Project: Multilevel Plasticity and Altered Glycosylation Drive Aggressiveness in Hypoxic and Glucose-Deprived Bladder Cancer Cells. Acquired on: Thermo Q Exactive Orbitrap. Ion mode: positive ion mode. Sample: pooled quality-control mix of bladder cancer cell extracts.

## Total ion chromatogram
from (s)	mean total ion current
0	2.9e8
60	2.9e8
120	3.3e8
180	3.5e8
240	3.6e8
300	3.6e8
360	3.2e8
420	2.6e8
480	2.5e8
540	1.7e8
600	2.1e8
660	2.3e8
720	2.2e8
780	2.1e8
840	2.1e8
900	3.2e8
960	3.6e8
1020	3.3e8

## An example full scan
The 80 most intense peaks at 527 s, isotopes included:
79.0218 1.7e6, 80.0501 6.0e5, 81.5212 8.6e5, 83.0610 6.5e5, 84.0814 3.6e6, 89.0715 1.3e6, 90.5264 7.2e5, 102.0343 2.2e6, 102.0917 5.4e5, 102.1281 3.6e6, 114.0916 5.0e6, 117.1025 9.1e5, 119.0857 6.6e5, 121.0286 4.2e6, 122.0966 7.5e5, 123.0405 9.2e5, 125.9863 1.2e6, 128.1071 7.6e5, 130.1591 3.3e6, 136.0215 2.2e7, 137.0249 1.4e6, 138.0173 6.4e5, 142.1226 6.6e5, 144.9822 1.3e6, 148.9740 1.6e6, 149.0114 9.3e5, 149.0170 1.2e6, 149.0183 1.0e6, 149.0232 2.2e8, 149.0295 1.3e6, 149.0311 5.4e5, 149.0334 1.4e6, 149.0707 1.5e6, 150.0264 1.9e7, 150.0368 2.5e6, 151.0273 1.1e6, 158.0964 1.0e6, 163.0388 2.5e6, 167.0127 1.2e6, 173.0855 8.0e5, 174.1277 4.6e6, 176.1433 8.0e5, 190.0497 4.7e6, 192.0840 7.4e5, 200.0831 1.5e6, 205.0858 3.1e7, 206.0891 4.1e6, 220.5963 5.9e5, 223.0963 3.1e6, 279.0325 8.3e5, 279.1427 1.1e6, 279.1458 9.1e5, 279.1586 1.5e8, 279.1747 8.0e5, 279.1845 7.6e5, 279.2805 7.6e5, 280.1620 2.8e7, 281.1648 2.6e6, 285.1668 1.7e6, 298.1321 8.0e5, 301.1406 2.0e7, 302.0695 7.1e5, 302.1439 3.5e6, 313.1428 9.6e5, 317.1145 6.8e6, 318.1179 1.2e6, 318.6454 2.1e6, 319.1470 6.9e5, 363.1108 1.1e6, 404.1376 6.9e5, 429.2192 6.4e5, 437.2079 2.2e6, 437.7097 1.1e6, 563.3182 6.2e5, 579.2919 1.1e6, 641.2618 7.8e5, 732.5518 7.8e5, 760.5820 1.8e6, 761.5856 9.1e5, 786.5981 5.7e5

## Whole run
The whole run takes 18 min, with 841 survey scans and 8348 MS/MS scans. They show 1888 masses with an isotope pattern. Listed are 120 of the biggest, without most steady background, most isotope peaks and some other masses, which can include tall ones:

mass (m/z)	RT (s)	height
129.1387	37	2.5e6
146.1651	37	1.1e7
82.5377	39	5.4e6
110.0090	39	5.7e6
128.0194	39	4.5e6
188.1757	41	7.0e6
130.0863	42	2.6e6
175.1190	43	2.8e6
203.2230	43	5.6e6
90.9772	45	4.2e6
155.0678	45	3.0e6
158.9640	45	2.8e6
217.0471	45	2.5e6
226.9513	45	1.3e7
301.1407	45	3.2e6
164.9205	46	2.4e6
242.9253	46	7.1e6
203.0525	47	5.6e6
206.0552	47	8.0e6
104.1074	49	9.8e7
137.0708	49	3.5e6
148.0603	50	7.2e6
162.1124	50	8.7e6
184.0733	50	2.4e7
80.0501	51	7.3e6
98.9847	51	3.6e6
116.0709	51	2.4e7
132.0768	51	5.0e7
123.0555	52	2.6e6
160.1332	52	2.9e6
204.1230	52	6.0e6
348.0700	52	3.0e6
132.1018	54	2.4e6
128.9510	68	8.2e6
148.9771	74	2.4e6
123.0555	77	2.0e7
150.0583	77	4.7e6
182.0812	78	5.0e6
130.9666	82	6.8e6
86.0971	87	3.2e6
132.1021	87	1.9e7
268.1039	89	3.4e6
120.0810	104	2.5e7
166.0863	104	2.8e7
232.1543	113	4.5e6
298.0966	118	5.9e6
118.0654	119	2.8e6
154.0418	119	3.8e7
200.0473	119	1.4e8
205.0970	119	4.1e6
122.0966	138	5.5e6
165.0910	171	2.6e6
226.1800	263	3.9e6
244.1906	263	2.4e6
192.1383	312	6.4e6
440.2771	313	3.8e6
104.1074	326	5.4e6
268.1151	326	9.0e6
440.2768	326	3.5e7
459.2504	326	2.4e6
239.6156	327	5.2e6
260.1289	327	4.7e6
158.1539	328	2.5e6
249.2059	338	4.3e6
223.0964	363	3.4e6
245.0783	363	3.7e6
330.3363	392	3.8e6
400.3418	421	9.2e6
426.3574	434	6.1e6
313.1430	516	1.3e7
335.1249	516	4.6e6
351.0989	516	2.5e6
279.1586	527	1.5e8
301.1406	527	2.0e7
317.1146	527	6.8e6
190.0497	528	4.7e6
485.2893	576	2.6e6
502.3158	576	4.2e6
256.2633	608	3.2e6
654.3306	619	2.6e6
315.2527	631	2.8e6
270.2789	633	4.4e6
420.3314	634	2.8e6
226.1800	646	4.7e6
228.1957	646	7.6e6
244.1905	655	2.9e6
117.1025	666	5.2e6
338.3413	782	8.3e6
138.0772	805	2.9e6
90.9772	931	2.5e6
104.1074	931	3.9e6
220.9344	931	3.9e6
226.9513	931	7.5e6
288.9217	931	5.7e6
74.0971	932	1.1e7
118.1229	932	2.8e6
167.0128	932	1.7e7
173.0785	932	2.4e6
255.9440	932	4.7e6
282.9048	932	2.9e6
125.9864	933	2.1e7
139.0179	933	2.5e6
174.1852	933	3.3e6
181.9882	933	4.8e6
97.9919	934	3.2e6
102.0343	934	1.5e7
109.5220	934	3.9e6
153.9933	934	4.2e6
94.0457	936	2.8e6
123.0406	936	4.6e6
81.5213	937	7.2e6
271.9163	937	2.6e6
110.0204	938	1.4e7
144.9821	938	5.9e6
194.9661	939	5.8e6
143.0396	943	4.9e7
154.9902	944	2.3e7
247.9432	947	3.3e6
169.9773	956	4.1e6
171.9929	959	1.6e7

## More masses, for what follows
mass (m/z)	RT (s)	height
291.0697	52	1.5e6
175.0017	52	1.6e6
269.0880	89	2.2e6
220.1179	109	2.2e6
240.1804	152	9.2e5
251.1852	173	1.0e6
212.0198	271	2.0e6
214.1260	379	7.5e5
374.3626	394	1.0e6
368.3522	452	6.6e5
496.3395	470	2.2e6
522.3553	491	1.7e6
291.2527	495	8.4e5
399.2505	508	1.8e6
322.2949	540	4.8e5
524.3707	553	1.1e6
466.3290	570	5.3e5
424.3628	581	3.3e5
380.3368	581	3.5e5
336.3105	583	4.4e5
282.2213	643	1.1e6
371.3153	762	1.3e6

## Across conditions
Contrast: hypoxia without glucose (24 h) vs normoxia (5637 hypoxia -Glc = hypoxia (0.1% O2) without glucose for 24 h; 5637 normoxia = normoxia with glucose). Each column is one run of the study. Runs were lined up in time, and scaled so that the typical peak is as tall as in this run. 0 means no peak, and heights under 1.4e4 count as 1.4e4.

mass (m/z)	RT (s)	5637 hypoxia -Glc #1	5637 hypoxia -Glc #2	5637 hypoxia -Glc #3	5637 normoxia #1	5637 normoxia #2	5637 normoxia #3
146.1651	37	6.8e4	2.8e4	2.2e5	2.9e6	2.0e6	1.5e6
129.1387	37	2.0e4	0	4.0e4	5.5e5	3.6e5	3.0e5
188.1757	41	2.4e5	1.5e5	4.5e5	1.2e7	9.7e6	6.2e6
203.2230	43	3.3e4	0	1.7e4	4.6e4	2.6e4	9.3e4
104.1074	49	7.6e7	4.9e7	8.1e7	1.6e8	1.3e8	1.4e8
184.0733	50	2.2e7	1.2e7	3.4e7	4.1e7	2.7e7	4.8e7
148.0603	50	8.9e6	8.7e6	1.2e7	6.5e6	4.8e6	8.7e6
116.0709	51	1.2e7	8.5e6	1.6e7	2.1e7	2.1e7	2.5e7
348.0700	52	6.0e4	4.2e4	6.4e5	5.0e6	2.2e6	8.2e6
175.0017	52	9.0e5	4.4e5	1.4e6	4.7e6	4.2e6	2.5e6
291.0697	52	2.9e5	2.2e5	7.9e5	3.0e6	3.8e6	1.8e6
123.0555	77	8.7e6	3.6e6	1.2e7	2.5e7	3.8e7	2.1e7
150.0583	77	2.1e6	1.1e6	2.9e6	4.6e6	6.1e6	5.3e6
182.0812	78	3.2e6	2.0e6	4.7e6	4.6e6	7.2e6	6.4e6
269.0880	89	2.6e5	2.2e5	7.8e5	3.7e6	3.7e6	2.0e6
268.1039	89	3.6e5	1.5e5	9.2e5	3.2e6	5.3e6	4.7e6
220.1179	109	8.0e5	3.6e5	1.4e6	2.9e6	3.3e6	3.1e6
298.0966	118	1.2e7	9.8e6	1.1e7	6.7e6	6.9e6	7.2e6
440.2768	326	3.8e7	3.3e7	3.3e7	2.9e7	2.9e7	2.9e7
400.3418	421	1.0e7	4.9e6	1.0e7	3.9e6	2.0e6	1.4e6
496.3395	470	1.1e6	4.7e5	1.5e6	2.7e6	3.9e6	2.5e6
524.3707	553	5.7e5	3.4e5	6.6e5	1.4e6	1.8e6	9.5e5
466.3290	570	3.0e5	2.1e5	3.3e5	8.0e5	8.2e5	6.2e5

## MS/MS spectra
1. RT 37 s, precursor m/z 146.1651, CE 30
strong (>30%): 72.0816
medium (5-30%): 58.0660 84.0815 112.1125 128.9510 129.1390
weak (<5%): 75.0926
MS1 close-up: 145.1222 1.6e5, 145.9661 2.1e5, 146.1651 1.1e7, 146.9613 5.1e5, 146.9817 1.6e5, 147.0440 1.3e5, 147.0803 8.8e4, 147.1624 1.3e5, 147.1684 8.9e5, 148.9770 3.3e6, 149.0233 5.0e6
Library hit: spermidine; C7H19N3; [M+H]+; C(CN)CNCCCCN. Class: Organic nitrogen compounds > Organonitrogen compounds.
Peak formulas, by exact mass:
  58.0660 = C3H8N+ (loss of C4H12N2)
  72.0816 = C4H10N+ from *CCCCN
  75.0926 = C3H11N2+ (loss of C4H9N)
  129.1390 = C7H17N2+ (loss of NH3)

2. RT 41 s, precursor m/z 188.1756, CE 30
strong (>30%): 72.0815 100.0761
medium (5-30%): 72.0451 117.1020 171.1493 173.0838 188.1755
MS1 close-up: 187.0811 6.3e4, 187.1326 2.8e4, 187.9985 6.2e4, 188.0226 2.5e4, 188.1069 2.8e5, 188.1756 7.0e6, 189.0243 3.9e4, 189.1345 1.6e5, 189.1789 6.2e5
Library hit: N1-Acetylspermidine; C9H21N3O; [M+H]+; CC(=O)NCCCNCCCCN. (Organic acids and derivatives / Carboximidic acids and derivatives).
Peak formulas, by exact mass:
  72.0451 = C3H6NO+ (loss of C6H16N2)
  72.0815 = C4H10N+ from *CCCCN
  100.0761 = C5H10NO+ from *CCCNC(C)=O
  117.1020 = C5H13N2O+ from *NCCCNC(C)=O
  171.1493 = C9H19N2O+ (loss of NH3)
  188.1755 = C9H22N3O+ precursor

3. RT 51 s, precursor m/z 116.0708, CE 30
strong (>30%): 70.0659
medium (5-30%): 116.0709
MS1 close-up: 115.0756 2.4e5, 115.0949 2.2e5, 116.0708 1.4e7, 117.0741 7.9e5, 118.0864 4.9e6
Best structure, with high confidence: Proline, O=C(O)C1CCCN1 (C5H9NO2, [M+H]+). Confidence 0.92. Class: Carboxylic acids and derivatives.
Peak formulas, by exact mass:
  70.0659 = C4H8N+ pyrrolinium (proline/pyrrolidine immonium)
  116.0709 = C5H10NO2+ precursor
Candidates for C5H9NO2 [M+H]+, with the chance of each:
  Proline, O=C(O)C1CCCN1 (92%)
  other (8%)

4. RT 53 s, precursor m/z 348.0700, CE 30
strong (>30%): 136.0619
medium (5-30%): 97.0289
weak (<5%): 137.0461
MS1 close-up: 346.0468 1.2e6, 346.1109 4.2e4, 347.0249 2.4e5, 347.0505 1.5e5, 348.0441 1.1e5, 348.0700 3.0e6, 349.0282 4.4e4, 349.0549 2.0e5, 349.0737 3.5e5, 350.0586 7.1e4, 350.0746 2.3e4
Likely adenosine 5'-monophosphate, Nc1ncnc2c1ncn2C1OC(COP(=O)(O)O)C(O)C1O (C10H14N5O7P, [M+H]+). Confidence 0.79. Class: Purine nucleotides.
Peak formulas, by exact mass:
  97.0289 = C5H5O2+
  137.0461 = C5H5N4O+
Candidates for C10H14N5O7P [M+H]+, with the chance of each:
  adenosine 5'-monophosphate, Nc1ncnc2c1ncn2C1OC(COP(=O)(O)O)C(O)C1O (79%)
  2'-Adenylic acid, Nc1ncnc2c1ncn2C1OC(CO)C(O)C1OP(=O)(O)O (5%)
  3'-AMP, Nc1ncnc2c1ncn2C1OC(CO)C(OP(=O)(O)O)C1O (4%)
  7-(5-O-phosphono-ribofuranosyl)-7H-purin-2-amine, N=c1nc2ncn(C3OC(COP(=O)(O)O)C(O)C3O)c2c[nH]1 (3%)
  other (9%)

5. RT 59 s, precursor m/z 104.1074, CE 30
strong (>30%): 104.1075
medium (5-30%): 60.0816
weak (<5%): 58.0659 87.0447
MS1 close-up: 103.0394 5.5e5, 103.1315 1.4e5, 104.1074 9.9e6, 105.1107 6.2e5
Best structure, with high confidence: Choline, C[N+](C)(C)CCO (C5H14NO, [M]+). Confidence 0.93. Class: Organonitrogen compounds.
Peak formulas, by exact mass:
  58.0659 = C3H8N+ dimethyliminium
  60.0816 = C3H10N+ protonated trimethylamine
  104.1075 = C5H14NO+ precursor
Candidates for C5H14NO [M]+, with the chance of each:
  Choline, C[N+](C)(C)CCO (93%)
  other (7%)

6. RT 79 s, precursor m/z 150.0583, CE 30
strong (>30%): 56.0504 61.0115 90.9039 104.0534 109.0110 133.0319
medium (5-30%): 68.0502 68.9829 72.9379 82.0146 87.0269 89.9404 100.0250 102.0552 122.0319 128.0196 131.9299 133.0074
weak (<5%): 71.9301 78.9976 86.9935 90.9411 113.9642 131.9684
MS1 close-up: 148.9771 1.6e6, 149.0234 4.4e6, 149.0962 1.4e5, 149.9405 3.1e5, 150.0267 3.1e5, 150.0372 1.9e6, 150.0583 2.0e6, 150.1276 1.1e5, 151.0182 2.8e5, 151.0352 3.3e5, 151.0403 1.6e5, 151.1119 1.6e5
Likely Methionine, CSCCC(N)C(=O)O (C5H11NO2S, [M+H]+). Confidence 0.79. Class: Carboxylic acids and derivatives. The spectrum may be mixed.
Peak formulas, by exact mass:
  56.0504 = C3H6N+ (loss of C2H6O2S)
  61.0115 = C2H5S+ (loss of C3H7NO2)
  68.0502 = C4H6N+
  87.0269 = C4H7S+ (loss of CH5NO2)
  102.0552 = C4H8NO2+ (loss of CH4S)
  104.0534 = C4H10NS+ (loss of CH2O2)
  133.0319 = C5H9O2S+ (loss of NH3)
Candidates for C5H11NO2S [M+H]+, with the chance of each:
  Methionine, CSCCC(N)C(=O)O (79%)
  other (21%)

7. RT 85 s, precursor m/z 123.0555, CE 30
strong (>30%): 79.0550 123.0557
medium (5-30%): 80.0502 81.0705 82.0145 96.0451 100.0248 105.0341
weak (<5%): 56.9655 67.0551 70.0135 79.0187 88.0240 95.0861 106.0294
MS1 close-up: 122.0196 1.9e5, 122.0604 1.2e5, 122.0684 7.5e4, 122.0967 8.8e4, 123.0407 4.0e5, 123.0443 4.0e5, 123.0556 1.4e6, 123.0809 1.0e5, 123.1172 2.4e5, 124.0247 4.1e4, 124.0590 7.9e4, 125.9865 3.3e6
Best structure, with high confidence: Nicotinamide, NC(=O)c1cccnc1 (C6H6N2O, [M+H]+).

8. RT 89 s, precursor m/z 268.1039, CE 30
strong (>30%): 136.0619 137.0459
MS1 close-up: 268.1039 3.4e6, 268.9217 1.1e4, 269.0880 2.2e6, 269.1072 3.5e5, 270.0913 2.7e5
Likely Adenosine, Nc1ncnc2c1ncn2C1OC(CO)C(O)C1O (C10H13N5O4, [M+H]+). Confidence 0.78. Class: Purine nucleosides.
Peak formulas, by exact mass:
  136.0619 = C5H6N5+ protonated adenine
  137.0459 = C5H5N4O+ (loss of C5H9NO3)
Candidates for C10H13N5O4 [M+H]+, with the chance of each:
  Adenosine, Nc1ncnc2c1ncn2C1OC(CO)C(O)C1O (78%)
  other (22%)

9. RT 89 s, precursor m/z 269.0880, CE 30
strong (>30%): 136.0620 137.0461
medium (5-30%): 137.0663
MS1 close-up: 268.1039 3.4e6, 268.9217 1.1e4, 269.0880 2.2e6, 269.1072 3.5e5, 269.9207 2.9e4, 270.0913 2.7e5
Likely Inosine, O=c1nc[nH]c2c1ncn2C1OC(CO)C(O)C1O (C10H12N4O5, [M+H]+). Confidence 0.78. Class: Purine nucleosides.
Peak formulas, by exact mass:
  137.0461 = C5H5N4O+ from *n1cnc2c(=O)nc[nH]c21
Candidates for C10H12N4O5 [M+H]+, with the chance of each:
  Inosine, O=c1nc[nH]c2c1ncn2C1OC(CO)C(O)C1O (78%)
  Allopurinol riboside, OCC1OC(n2ncc3c(O)ncnc32)C(O)C1O (12%)
  other (10%)

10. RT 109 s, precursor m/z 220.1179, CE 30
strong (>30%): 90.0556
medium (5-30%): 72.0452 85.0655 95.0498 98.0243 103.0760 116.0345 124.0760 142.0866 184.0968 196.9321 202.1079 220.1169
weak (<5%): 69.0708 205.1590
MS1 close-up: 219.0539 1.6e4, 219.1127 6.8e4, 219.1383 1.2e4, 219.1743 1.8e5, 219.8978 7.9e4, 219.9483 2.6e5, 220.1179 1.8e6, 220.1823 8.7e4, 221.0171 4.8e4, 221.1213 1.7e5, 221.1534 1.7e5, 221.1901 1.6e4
pantothenic acid, C9H17NO5, [M+H]+, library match (level 2). SMILES CC(C)(CO)C(O)C(=O)NCCC(=O)O. Belongs to Organooxygen compounds.
Peak formulas, by exact mass:
  69.0708 = C5H9+ (loss of C4H9NO5)
  72.0452 = C3H6NO+ (loss of C6H12O4)
  85.0655 = C5H9O+ (loss of C4H9NO4)
  90.0556 = C3H8NO2+ (loss of C6H10O3)
  95.0498 = C6H7O+
  98.0243 = C4H4NO2+
  103.0760 = C5H11O2+ from *C(O)C(C)(C)CO
  116.0345 = C4H6NO3+ from *C(=O)NCCC(=O)O
  124.0760 = C7H10NO+
  142.0866 = C7H12NO2+ (loss of C2H6O3)
  184.0968 = C9H14NO3+ (loss of 2 H2O)
  202.1079 = C9H16NO4+ (loss of H2O)
  220.1169 = C9H18NO5+ precursor

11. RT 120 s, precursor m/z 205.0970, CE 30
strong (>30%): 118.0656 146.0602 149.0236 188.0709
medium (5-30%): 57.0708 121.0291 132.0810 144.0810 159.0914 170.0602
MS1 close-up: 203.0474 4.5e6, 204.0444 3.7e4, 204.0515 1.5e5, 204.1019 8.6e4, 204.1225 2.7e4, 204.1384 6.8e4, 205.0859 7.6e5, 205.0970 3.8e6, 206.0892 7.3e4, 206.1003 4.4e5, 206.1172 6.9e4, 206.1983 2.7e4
[M+H]+, C11H12N2O2, NC(Cc1c[nH]c2ccccc12)C(=O)O, Tryptophan [level 2]. Class: Organoheterocyclic compounds > Indoles and derivatives.
Peak formulas, by exact mass:
  57.0708 = C4H9+ (loss of C7H4N2O2)
  118.0656 = C8H8N+ from *c1c[nH]c2ccccc12
  121.0291 = C7H5O2+ (loss of C4H8N2)
  132.0810 = C9H10N+ from *Cc1c[nH]c2ccccc12
  144.0810 = C10H10N+ (loss of CH3NO2)
  146.0602 = C9H8NO+ (loss of C2H5NO)
  159.0914 = C10H11N2+ tryptophan immonium
  170.0602 = C11H8NO+ (loss of H2O + NH3)
  188.0709 = C11H10NO2+ (loss of NH3)

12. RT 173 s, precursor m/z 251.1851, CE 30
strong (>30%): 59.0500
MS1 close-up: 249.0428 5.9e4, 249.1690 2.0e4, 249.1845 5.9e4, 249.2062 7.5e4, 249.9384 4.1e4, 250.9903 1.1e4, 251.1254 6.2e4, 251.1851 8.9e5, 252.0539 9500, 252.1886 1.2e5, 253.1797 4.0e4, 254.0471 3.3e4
[M+H]+ of C12H26O5; best candidate, uncertain: Tetrapropylene glycol, CC(O)COC(C)COC(C)COC(C)CO. Confidence 0.52. Class: Organooxygen compounds.
Peak formulas, by exact mass:
  59.0500 = C3H7O+ (loss of C9H20O4)
Candidates for C12H26O5 [M+H]+, with the chance of each:
  Tetrapropylene glycol, CC(O)COC(C)COC(C)COC(C)CO (52%)
  CC(O)COCC(C)OC(C)COCC(C)O (7%)
  1-[2-[2-(2-hydroxypropoxy)propoxy]propoxy]propan-2-ol, CC(O)COCC(C)OCC(C)OCC(C)O (6%)
  3-[3-[3-(3-hydroxypropoxy)propoxy]propoxy]propan-1-ol, OCCCOCCCOCCCOCCCO (4%)
  other (31%)

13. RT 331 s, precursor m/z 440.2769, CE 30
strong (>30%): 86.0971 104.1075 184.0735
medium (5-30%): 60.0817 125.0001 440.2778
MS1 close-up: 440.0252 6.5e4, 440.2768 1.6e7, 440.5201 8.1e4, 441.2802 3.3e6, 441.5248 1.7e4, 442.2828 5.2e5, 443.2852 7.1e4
Lipid: LPC 12:0 (C20H42NO7P, [M+H]+). Branching and the place of the chain on the backbone are not determined.
Peak formulas, by exact mass:
  60.0817 = C3H10N+
  86.0971 = C5H12N+
  104.1075 = C5H14NO+
  125.0001 = C2H6O4P+
  184.0735 = C5H15NO4P+
  440.2778 = C20H43NO7P+ precursor

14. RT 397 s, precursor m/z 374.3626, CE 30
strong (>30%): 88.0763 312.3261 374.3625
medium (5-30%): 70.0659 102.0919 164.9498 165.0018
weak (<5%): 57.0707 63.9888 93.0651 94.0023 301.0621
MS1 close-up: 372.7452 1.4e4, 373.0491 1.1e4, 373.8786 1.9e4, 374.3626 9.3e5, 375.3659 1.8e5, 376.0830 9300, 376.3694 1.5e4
Tentatively 2-[hexadecyl-[2-(2-hydroxyethoxy)ethyl]amino]ethanol, CCCCCCCCCCCCCCCCN(CCO)CCOCCO or a related isomer (C22H47NO3, [M+H]+). Confidence 0.59.
Peak formulas, by exact mass:
  57.0707 = C4H9+
  70.0659 = C4H8N+
  88.0763 = C4H10NO+
  102.0919 = C5H12NO+
  312.3261 = C20H42NO+ (loss of C2H6O2)
  374.3625 = C22H48NO3+ precursor

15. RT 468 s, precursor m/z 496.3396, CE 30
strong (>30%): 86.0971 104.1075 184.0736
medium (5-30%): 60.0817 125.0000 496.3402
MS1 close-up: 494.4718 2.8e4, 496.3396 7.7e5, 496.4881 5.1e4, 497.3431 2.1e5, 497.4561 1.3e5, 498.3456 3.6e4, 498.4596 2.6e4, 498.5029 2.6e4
Level 3: LPC 16:0 | C24H50NO7P | [M+H]+.
Peak formulas, by exact mass:
  60.0817 = C3H10N+
  86.0971 = C5H12N+
  104.1075 = C5H14NO+
  125.0000 = C2H6O4P+
  184.0736 = C5H15NO4P+
  496.3402 = C24H51NO7P+ precursor

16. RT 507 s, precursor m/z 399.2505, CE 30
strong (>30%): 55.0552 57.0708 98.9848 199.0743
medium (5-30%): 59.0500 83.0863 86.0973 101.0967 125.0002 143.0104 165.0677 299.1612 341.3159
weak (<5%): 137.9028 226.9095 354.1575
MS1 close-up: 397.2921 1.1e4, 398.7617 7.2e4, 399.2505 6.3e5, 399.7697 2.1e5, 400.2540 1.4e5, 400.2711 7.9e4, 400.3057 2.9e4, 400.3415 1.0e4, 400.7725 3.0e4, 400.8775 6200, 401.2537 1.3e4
C18H39O7P, seen as [M+H]+. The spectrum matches Tri(butoxyethyl)phosphate, C(CC)COCCOP(=O)(OCCOCCCC)OCCOCCCC (MSI level 2). (Organic acids and derivatives > Organic phosphoric acids and derivatives).
Peak formulas, by exact mass:
  55.0552 = C4H7+
  57.0708 = C4H9+
  59.0500 = C3H7O+
  83.0863 = C6H11+
  98.9848 = H4O4P+
  101.0967 = C6H13O+
  125.0002 = C2H6O4P+
  143.0104 = C2H8O5P+
  199.0743 = C6H16O5P+

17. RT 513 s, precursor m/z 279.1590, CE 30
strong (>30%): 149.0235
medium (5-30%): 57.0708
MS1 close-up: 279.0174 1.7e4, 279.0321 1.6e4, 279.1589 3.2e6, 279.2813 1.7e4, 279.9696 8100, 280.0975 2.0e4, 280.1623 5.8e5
Tentatively Dibutyl phthalate, CCCCOC(=O)c1ccccc1C(=O)OCCCC or a related isomer (C16H22O4, [M+H]+). Confidence 0.68. Class: Benzene and substituted derivatives.
Peak formulas, by exact mass:
  57.0708 = C4H9+
  149.0235 = C8H5O3+ (loss of C8H18O)

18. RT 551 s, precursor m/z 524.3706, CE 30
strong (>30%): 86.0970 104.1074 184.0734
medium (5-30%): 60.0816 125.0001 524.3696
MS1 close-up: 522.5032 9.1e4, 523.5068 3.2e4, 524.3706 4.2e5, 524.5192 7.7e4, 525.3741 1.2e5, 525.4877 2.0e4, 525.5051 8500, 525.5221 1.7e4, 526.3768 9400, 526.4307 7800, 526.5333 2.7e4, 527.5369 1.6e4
lysophosphatidylcholine; LPC 18:0; C26H54NO7P; [M+H]+.
Peak formulas, by exact mass:
  60.0816 = C3H10N+
  86.0970 = C5H12N+
  104.1074 = C5H14NO+
  125.0001 = C2H6O4P+
  184.0734 = C5H15NO4P+
  524.3696 = C26H55NO7P+ precursor

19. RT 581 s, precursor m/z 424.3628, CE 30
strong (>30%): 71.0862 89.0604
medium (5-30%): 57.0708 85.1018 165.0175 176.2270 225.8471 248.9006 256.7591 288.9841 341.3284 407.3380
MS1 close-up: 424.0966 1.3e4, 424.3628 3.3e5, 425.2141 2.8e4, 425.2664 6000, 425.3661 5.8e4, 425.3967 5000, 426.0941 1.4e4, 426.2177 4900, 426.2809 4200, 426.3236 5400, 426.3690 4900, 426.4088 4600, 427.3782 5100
Tentatively Laureth-5, CCCCCCCCCCCCOCCOCCOCCOCCOCCO or a related isomer (C22H46O6, [M+NH4]+). Confidence 0.54. Class: Organooxygen compounds.
Peak formulas, by exact mass:
  57.0708 = C4H9+
  71.0862 = C5H11+
  85.1018 = C6H13+
  407.3380 = C22H47O6+ (loss of NH3)

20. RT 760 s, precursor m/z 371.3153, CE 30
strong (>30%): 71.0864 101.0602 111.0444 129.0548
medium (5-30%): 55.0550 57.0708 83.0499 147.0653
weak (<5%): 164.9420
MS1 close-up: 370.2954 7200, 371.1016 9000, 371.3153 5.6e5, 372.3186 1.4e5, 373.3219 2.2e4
C22H42O4, seen as [M+H]+. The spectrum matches Di(2-ethylhexyl) adipate, CCC(CCCC)COC(=O)CCCCC(=O)OCC(CC)CCCC (MSI level 2). (Lipids and lipid-like molecules / Fatty Acyls).
Peak formulas, by exact mass:
  55.0550 = C4H7+
  57.0708 = C4H9+ from *CCCC
  71.0864 = C5H11+
  83.0499 = C5H7O+
  101.0602 = C5H9O2+
  111.0444 = C6H7O2+
  129.0548 = C6H9O3+
  147.0653 = C6H11O4+

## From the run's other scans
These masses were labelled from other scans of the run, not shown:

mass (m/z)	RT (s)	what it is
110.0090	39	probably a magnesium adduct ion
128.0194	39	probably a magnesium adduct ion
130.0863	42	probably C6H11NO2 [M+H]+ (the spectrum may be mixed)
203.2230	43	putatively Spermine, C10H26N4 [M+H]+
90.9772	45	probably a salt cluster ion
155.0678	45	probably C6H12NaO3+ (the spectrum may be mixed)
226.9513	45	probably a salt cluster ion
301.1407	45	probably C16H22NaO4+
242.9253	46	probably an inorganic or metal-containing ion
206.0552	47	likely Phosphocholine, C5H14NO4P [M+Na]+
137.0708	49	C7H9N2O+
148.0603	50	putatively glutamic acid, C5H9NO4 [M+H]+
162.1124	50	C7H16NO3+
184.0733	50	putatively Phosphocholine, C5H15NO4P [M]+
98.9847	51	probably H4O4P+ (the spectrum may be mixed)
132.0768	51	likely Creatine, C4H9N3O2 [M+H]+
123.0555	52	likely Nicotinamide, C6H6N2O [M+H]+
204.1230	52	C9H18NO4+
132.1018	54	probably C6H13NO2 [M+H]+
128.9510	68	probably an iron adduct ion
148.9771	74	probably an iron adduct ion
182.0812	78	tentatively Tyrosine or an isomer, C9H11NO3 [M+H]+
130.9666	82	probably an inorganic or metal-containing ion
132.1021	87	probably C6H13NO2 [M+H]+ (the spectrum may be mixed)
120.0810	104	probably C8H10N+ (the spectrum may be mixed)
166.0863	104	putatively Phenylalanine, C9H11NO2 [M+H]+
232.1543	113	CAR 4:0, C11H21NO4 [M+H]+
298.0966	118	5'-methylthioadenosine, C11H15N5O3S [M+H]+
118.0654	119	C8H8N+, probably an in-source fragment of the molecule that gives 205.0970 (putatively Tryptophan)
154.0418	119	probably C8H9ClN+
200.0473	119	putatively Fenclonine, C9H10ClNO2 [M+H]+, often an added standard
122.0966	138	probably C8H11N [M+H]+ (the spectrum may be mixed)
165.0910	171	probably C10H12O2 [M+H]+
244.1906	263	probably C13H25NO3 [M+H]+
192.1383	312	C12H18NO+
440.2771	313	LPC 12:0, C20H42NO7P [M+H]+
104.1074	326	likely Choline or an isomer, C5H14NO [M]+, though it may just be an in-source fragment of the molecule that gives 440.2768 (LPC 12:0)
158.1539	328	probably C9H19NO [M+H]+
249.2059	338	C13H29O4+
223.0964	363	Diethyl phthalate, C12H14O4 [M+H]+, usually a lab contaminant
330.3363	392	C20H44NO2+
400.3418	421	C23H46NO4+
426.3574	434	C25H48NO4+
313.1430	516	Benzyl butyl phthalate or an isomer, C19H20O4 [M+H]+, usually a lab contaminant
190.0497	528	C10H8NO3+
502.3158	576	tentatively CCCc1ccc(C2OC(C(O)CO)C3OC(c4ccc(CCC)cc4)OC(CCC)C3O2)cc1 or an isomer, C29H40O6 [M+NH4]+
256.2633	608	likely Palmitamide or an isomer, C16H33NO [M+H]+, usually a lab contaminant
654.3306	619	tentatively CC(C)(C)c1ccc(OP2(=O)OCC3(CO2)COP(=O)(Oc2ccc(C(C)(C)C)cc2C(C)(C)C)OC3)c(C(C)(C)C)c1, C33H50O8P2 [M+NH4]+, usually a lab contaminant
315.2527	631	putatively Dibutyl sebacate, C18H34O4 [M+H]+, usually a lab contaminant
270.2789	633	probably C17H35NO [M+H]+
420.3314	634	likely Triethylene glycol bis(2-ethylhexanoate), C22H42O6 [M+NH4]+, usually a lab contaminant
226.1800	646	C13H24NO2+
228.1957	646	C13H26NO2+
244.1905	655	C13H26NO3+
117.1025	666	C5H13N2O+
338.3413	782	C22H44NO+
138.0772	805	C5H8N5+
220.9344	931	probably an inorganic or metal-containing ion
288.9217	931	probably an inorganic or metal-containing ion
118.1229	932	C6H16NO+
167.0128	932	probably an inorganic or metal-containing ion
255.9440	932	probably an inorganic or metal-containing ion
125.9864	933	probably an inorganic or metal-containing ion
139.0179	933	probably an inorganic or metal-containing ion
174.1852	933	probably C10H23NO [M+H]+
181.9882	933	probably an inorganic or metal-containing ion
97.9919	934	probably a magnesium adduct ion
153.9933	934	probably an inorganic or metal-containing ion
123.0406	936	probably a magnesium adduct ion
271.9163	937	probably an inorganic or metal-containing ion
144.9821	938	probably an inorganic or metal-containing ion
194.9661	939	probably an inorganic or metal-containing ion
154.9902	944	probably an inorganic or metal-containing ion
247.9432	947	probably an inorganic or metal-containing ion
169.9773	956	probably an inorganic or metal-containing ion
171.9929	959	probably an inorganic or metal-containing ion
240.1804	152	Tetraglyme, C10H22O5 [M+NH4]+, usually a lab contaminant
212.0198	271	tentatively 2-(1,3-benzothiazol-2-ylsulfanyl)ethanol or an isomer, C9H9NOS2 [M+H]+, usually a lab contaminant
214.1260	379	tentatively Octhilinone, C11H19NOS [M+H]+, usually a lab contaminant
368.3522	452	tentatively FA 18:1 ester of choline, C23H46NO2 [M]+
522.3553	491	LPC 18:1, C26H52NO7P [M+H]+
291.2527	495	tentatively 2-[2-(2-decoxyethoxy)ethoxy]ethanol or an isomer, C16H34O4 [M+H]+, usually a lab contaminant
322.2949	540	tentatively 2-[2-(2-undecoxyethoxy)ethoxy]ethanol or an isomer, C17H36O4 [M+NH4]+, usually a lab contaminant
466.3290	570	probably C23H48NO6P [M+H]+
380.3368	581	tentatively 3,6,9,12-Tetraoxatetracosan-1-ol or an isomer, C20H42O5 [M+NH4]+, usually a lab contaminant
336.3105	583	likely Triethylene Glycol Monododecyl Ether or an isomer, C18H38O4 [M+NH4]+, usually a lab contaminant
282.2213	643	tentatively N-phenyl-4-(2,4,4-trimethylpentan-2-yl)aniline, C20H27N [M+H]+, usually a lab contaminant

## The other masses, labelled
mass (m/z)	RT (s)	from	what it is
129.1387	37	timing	probably [M+H-NH3]+ of the molecule that gives 146.1651 (putatively spermidine)
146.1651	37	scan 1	putatively spermidine, C7H19N3 [M+H]+
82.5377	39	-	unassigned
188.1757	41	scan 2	putatively N1-Acetylspermidine, C9H21N3O [M+H]+
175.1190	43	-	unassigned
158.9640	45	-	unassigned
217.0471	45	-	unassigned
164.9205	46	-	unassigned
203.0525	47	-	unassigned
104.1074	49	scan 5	Choline, C5H14NO [M]+
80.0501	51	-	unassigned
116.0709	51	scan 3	Proline, C5H9NO2 [M+H]+
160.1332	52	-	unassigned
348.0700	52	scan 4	likely adenosine 5'-monophosphate, C10H14N5O7P [M+H]+
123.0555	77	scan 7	likely Nicotinamide, C6H6N2O [M+H]+
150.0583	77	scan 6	likely Methionine, C5H11NO2S [M+H]+ (the spectrum may be mixed)
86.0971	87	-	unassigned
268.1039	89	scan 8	likely Adenosine, C10H13N5O4 [M+H]+
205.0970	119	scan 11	putatively Tryptophan, C11H12N2O2 [M+H]+
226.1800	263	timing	probably [M+H-H2O]+ of the molecule that gives 244.1906 (C13H25NO3)
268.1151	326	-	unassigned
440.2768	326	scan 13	LPC 12:0, C20H42NO7P [M+H]+
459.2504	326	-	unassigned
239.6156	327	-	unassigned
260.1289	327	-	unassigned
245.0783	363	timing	probably [M+Na]+ of the molecule that gives 223.0964 (Diethyl phthalate), usually a lab contaminant
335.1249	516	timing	probably [M+Na]+ of the molecule that gives 313.1430 (Benzyl butyl phthalate or an isomer), usually a lab contaminant
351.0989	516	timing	probably [M+K]+ of the molecule that gives 313.1430 (Benzyl butyl phthalate or an isomer), usually a lab contaminant
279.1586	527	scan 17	tentatively Dibutyl phthalate or an isomer, C16H22O4 [M+H]+, usually a lab contaminant
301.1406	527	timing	probably [M+Na]+ of the molecule that gives 279.1586 (tentatively Dibutyl phthalate or an isomer), usually a lab contaminant
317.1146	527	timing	probably [M+K]+ of the molecule that gives 279.1586 (tentatively Dibutyl phthalate or an isomer), usually a lab contaminant
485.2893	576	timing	probably [M+H]+ of the molecule that gives 502.3158 (C29H40O6)
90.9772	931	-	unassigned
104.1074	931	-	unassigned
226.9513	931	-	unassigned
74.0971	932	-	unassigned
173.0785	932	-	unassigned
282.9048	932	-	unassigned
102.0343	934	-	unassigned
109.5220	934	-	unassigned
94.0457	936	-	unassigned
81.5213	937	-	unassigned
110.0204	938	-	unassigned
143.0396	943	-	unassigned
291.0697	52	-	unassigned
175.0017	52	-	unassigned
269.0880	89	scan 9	likely Inosine, C10H12N4O5 [M+H]+
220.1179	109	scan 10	putatively pantothenic acid, C9H17NO5 [M+H]+
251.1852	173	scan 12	tentatively Tetrapropylene glycol, C12H26O5 [M+H]+, usually a lab contaminant
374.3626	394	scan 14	tentatively 2-[hexadecyl-[2-(2-hydroxyethoxy)ethyl]amino]ethanol or an isomer, C22H47NO3 [M+H]+, usually a lab contaminant
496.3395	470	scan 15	LPC 16:0, C24H50NO7P [M+H]+
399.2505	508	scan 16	putatively Tri(butoxyethyl)phosphate, C18H39O7P [M+H]+, usually a lab contaminant
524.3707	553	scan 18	LPC 18:0, C26H54NO7P [M+H]+
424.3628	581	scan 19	tentatively Laureth-5 or an isomer, C22H46O6 [M+NH4]+, usually a lab contaminant
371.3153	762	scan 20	putatively Di(2-ethylhexyl) adipate, C22H42O4 [M+H]+, usually a lab contaminant

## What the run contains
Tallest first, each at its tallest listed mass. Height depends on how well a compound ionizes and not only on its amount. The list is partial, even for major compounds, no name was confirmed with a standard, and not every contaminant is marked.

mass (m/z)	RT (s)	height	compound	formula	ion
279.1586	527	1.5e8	tentatively Dibutyl phthalate or an isomer, usually a lab contaminant	C16H22O4	[M+H]+
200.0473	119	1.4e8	putatively Fenclonine, often an added standard	C9H10ClNO2	[M+H]+
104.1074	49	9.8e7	Choline	C5H14NO	[M]+
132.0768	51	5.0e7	likely Creatine	C4H9N3O2	[M+H]+
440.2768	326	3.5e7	LPC 12:0	C20H42NO7P	[M+H]+
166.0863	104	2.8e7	putatively Phenylalanine	C9H11NO2	[M+H]+
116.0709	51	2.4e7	Proline	C5H9NO2	[M+H]+
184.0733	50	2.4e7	putatively Phosphocholine	C5H15NO4P	[M]+
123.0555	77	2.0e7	likely Nicotinamide	C6H6N2O	[M+H]+
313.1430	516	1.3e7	Benzyl butyl phthalate or an isomer, usually a lab contaminant	C19H20O4	[M+H]+
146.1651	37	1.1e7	putatively spermidine	C7H19N3	[M+H]+
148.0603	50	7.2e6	putatively glutamic acid	C5H9NO4	[M+H]+
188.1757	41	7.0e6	putatively N1-Acetylspermidine	C9H21N3O	[M+H]+
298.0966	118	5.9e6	5'-methylthioadenosine	C11H15N5O3S	[M+H]+
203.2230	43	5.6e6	putatively Spermine	C10H26N4	[M+H]+
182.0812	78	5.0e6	tentatively Tyrosine or an isomer	C9H11NO3	[M+H]+
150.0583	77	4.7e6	likely Methionine (the spectrum may be mixed)	C5H11NO2S	[M+H]+
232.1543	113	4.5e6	CAR 4:0	C11H21NO4	[M+H]+
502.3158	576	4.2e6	tentatively CCCc1ccc(C2OC(C(O)CO)C3OC(c4ccc(CCC)cc4)OC(CCC)C3O2)cc1 or an isomer	C29H40O6	[M+NH4]+
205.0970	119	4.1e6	putatively Tryptophan	C11H12N2O2	[M+H]+
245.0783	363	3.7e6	Diethyl phthalate, usually a lab contaminant	C12H14O4	probably [M+Na]+
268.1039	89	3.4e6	likely Adenosine	C10H13N5O4	[M+H]+
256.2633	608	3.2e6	likely Palmitamide or an isomer, usually a lab contaminant	C16H33NO	[M+H]+
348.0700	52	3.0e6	likely adenosine 5'-monophosphate	C10H14N5O7P	[M+H]+
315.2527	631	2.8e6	putatively Dibutyl sebacate, usually a lab contaminant	C18H34O4	[M+H]+
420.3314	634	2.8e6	likely Triethylene glycol bis(2-ethylhexanoate), usually a lab contaminant	C22H42O6	[M+NH4]+
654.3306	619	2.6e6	tentatively CC(C)(C)c1ccc(OP2(=O)OCC3(CO2)COP(=O)(Oc2ccc(C(C)(C)C)cc2C(C)(C)C)OC3)c(C(C)(C)C)c1, usually a lab contaminant	C33H50O8P2	[M+NH4]+
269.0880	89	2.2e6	likely Inosine	C10H12N4O5	[M+H]+
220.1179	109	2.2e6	putatively pantothenic acid	C9H17NO5	[M+H]+
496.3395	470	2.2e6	LPC 16:0	C24H50NO7P	[M+H]+
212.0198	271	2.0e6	tentatively 2-(1,3-benzothiazol-2-ylsulfanyl)ethanol or an isomer, usually a lab contaminant	C9H9NOS2	[M+H]+
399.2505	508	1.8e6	putatively Tri(butoxyethyl)phosphate, usually a lab contaminant	C18H39O7P	[M+H]+
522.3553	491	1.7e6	LPC 18:1	C26H52NO7P	[M+H]+
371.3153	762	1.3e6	putatively Di(2-ethylhexyl) adipate, usually a lab contaminant	C22H42O4	[M+H]+
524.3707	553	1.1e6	LPC 18:0	C26H54NO7P	[M+H]+
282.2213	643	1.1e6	tentatively N-phenyl-4-(2,4,4-trimethylpentan-2-yl)aniline, usually a lab contaminant	C20H27N	[M+H]+
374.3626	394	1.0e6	tentatively 2-[hexadecyl-[2-(2-hydroxyethoxy)ethyl]amino]ethanol or an isomer, usually a lab contaminant	C22H47NO3	[M+H]+
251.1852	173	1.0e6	tentatively Tetrapropylene glycol, usually a lab contaminant	C12H26O5	[M+H]+
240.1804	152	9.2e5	Tetraglyme, usually a lab contaminant	C10H22O5	[M+NH4]+
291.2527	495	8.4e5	tentatively 2-[2-(2-decoxyethoxy)ethoxy]ethanol or an isomer, usually a lab contaminant	C16H34O4	[M+H]+
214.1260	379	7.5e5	tentatively Octhilinone, usually a lab contaminant	C11H19NOS	[M+H]+
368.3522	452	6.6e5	tentatively FA 18:1 ester of choline	C23H46NO2	[M]+
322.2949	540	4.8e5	tentatively 2-[2-(2-undecoxyethoxy)ethoxy]ethanol or an isomer, usually a lab contaminant	C17H36O4	[M+NH4]+
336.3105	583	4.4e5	likely Triethylene Glycol Monododecyl Ether or an isomer, usually a lab contaminant	C18H38O4	[M+NH4]+
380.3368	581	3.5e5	tentatively 3,6,9,12-Tetraoxatetracosan-1-ol or an isomer, usually a lab contaminant	C20H42O5	[M+NH4]+
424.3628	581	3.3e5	tentatively Laureth-5 or an isomer, usually a lab contaminant	C22H46O6	[M+NH4]+

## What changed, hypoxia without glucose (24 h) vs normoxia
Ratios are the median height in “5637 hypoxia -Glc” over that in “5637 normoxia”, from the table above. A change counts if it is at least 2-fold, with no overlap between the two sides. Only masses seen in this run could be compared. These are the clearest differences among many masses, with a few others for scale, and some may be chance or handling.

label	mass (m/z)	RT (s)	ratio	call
C23H46NO4+	400.3418	421	5	more in 5637 hypoxia -Glc
5'-methylthioadenosine, C11H15N5O3S [M+H]+	298.0966	118	1.6	not clearly different
putatively glutamic acid, C5H9NO4 [M+H]+	148.0603	50	1.4	not clearly different
LPC 12:0, C20H42NO7P [M+H]+	440.2768	326	1.1	not clearly different
Proline, C5H9NO2 [M+H]+	116.0709	51	0.57	not clearly different
Choline, C5H14NO [M]+	104.1074	49	0.54	not clearly different
putatively Phosphocholine, C5H15NO4P [M]+	184.0733	50	0.54	not clearly different
tentatively Tyrosine or an isomer, C9H11NO3 [M+H]+	182.0812	78	0.5	not clearly different
LPC 16:0, C24H50NO7P [M+H]+	496.3395	470	0.41	less in 5637 hypoxia -Glc
LPC 18:0, C26H54NO7P [M+H]+	524.3707	553	0.41	less in 5637 hypoxia -Glc
likely Methionine, C5H11NO2S [M+H]+ (the spectrum may be mixed)	150.0583	77	0.4	less in 5637 hypoxia -Glc
probably C23H48NO6P [M+H]+	466.3290	570	0.38	less in 5637 hypoxia -Glc
putatively Spermine, C10H26N4 [M+H]+	203.2230	43	0.37	not clearly different
likely Nicotinamide, C6H6N2O [M+H]+	123.0555	77	0.35	less in 5637 hypoxia -Glc
putatively pantothenic acid, C9H17NO5 [M+H]+	220.1179	109	0.26	less in 5637 hypoxia -Glc
unassigned	175.0017	52	0.21	less in 5637 hypoxia -Glc
unassigned	291.0697	52	0.097	less in 5637 hypoxia -Glc
likely Adenosine, C10H13N5O4 [M+H]+	268.1039	89	0.077	less in 5637 hypoxia -Glc
likely Inosine, C10H12N4O5 [M+H]+	269.0880	89	0.07	less in 5637 hypoxia -Glc
probably [M+H-NH3]+ of the molecule that gives 146.1651 (putatively spermidine)	129.1387	37	0.056	less in 5637 hypoxia -Glc
putatively spermidine, C7H19N3 [M+H]+	146.1651	37	0.034	less in 5637 hypoxia -Glc
putatively N1-Acetylspermidine, C9H21N3O [M+H]+	188.1757	41	0.025	less in 5637 hypoxia -Glc
likely adenosine 5'-monophosphate, C10H14N5O7P [M+H]+	348.0700	52	0.012	less in 5637 hypoxia -Glc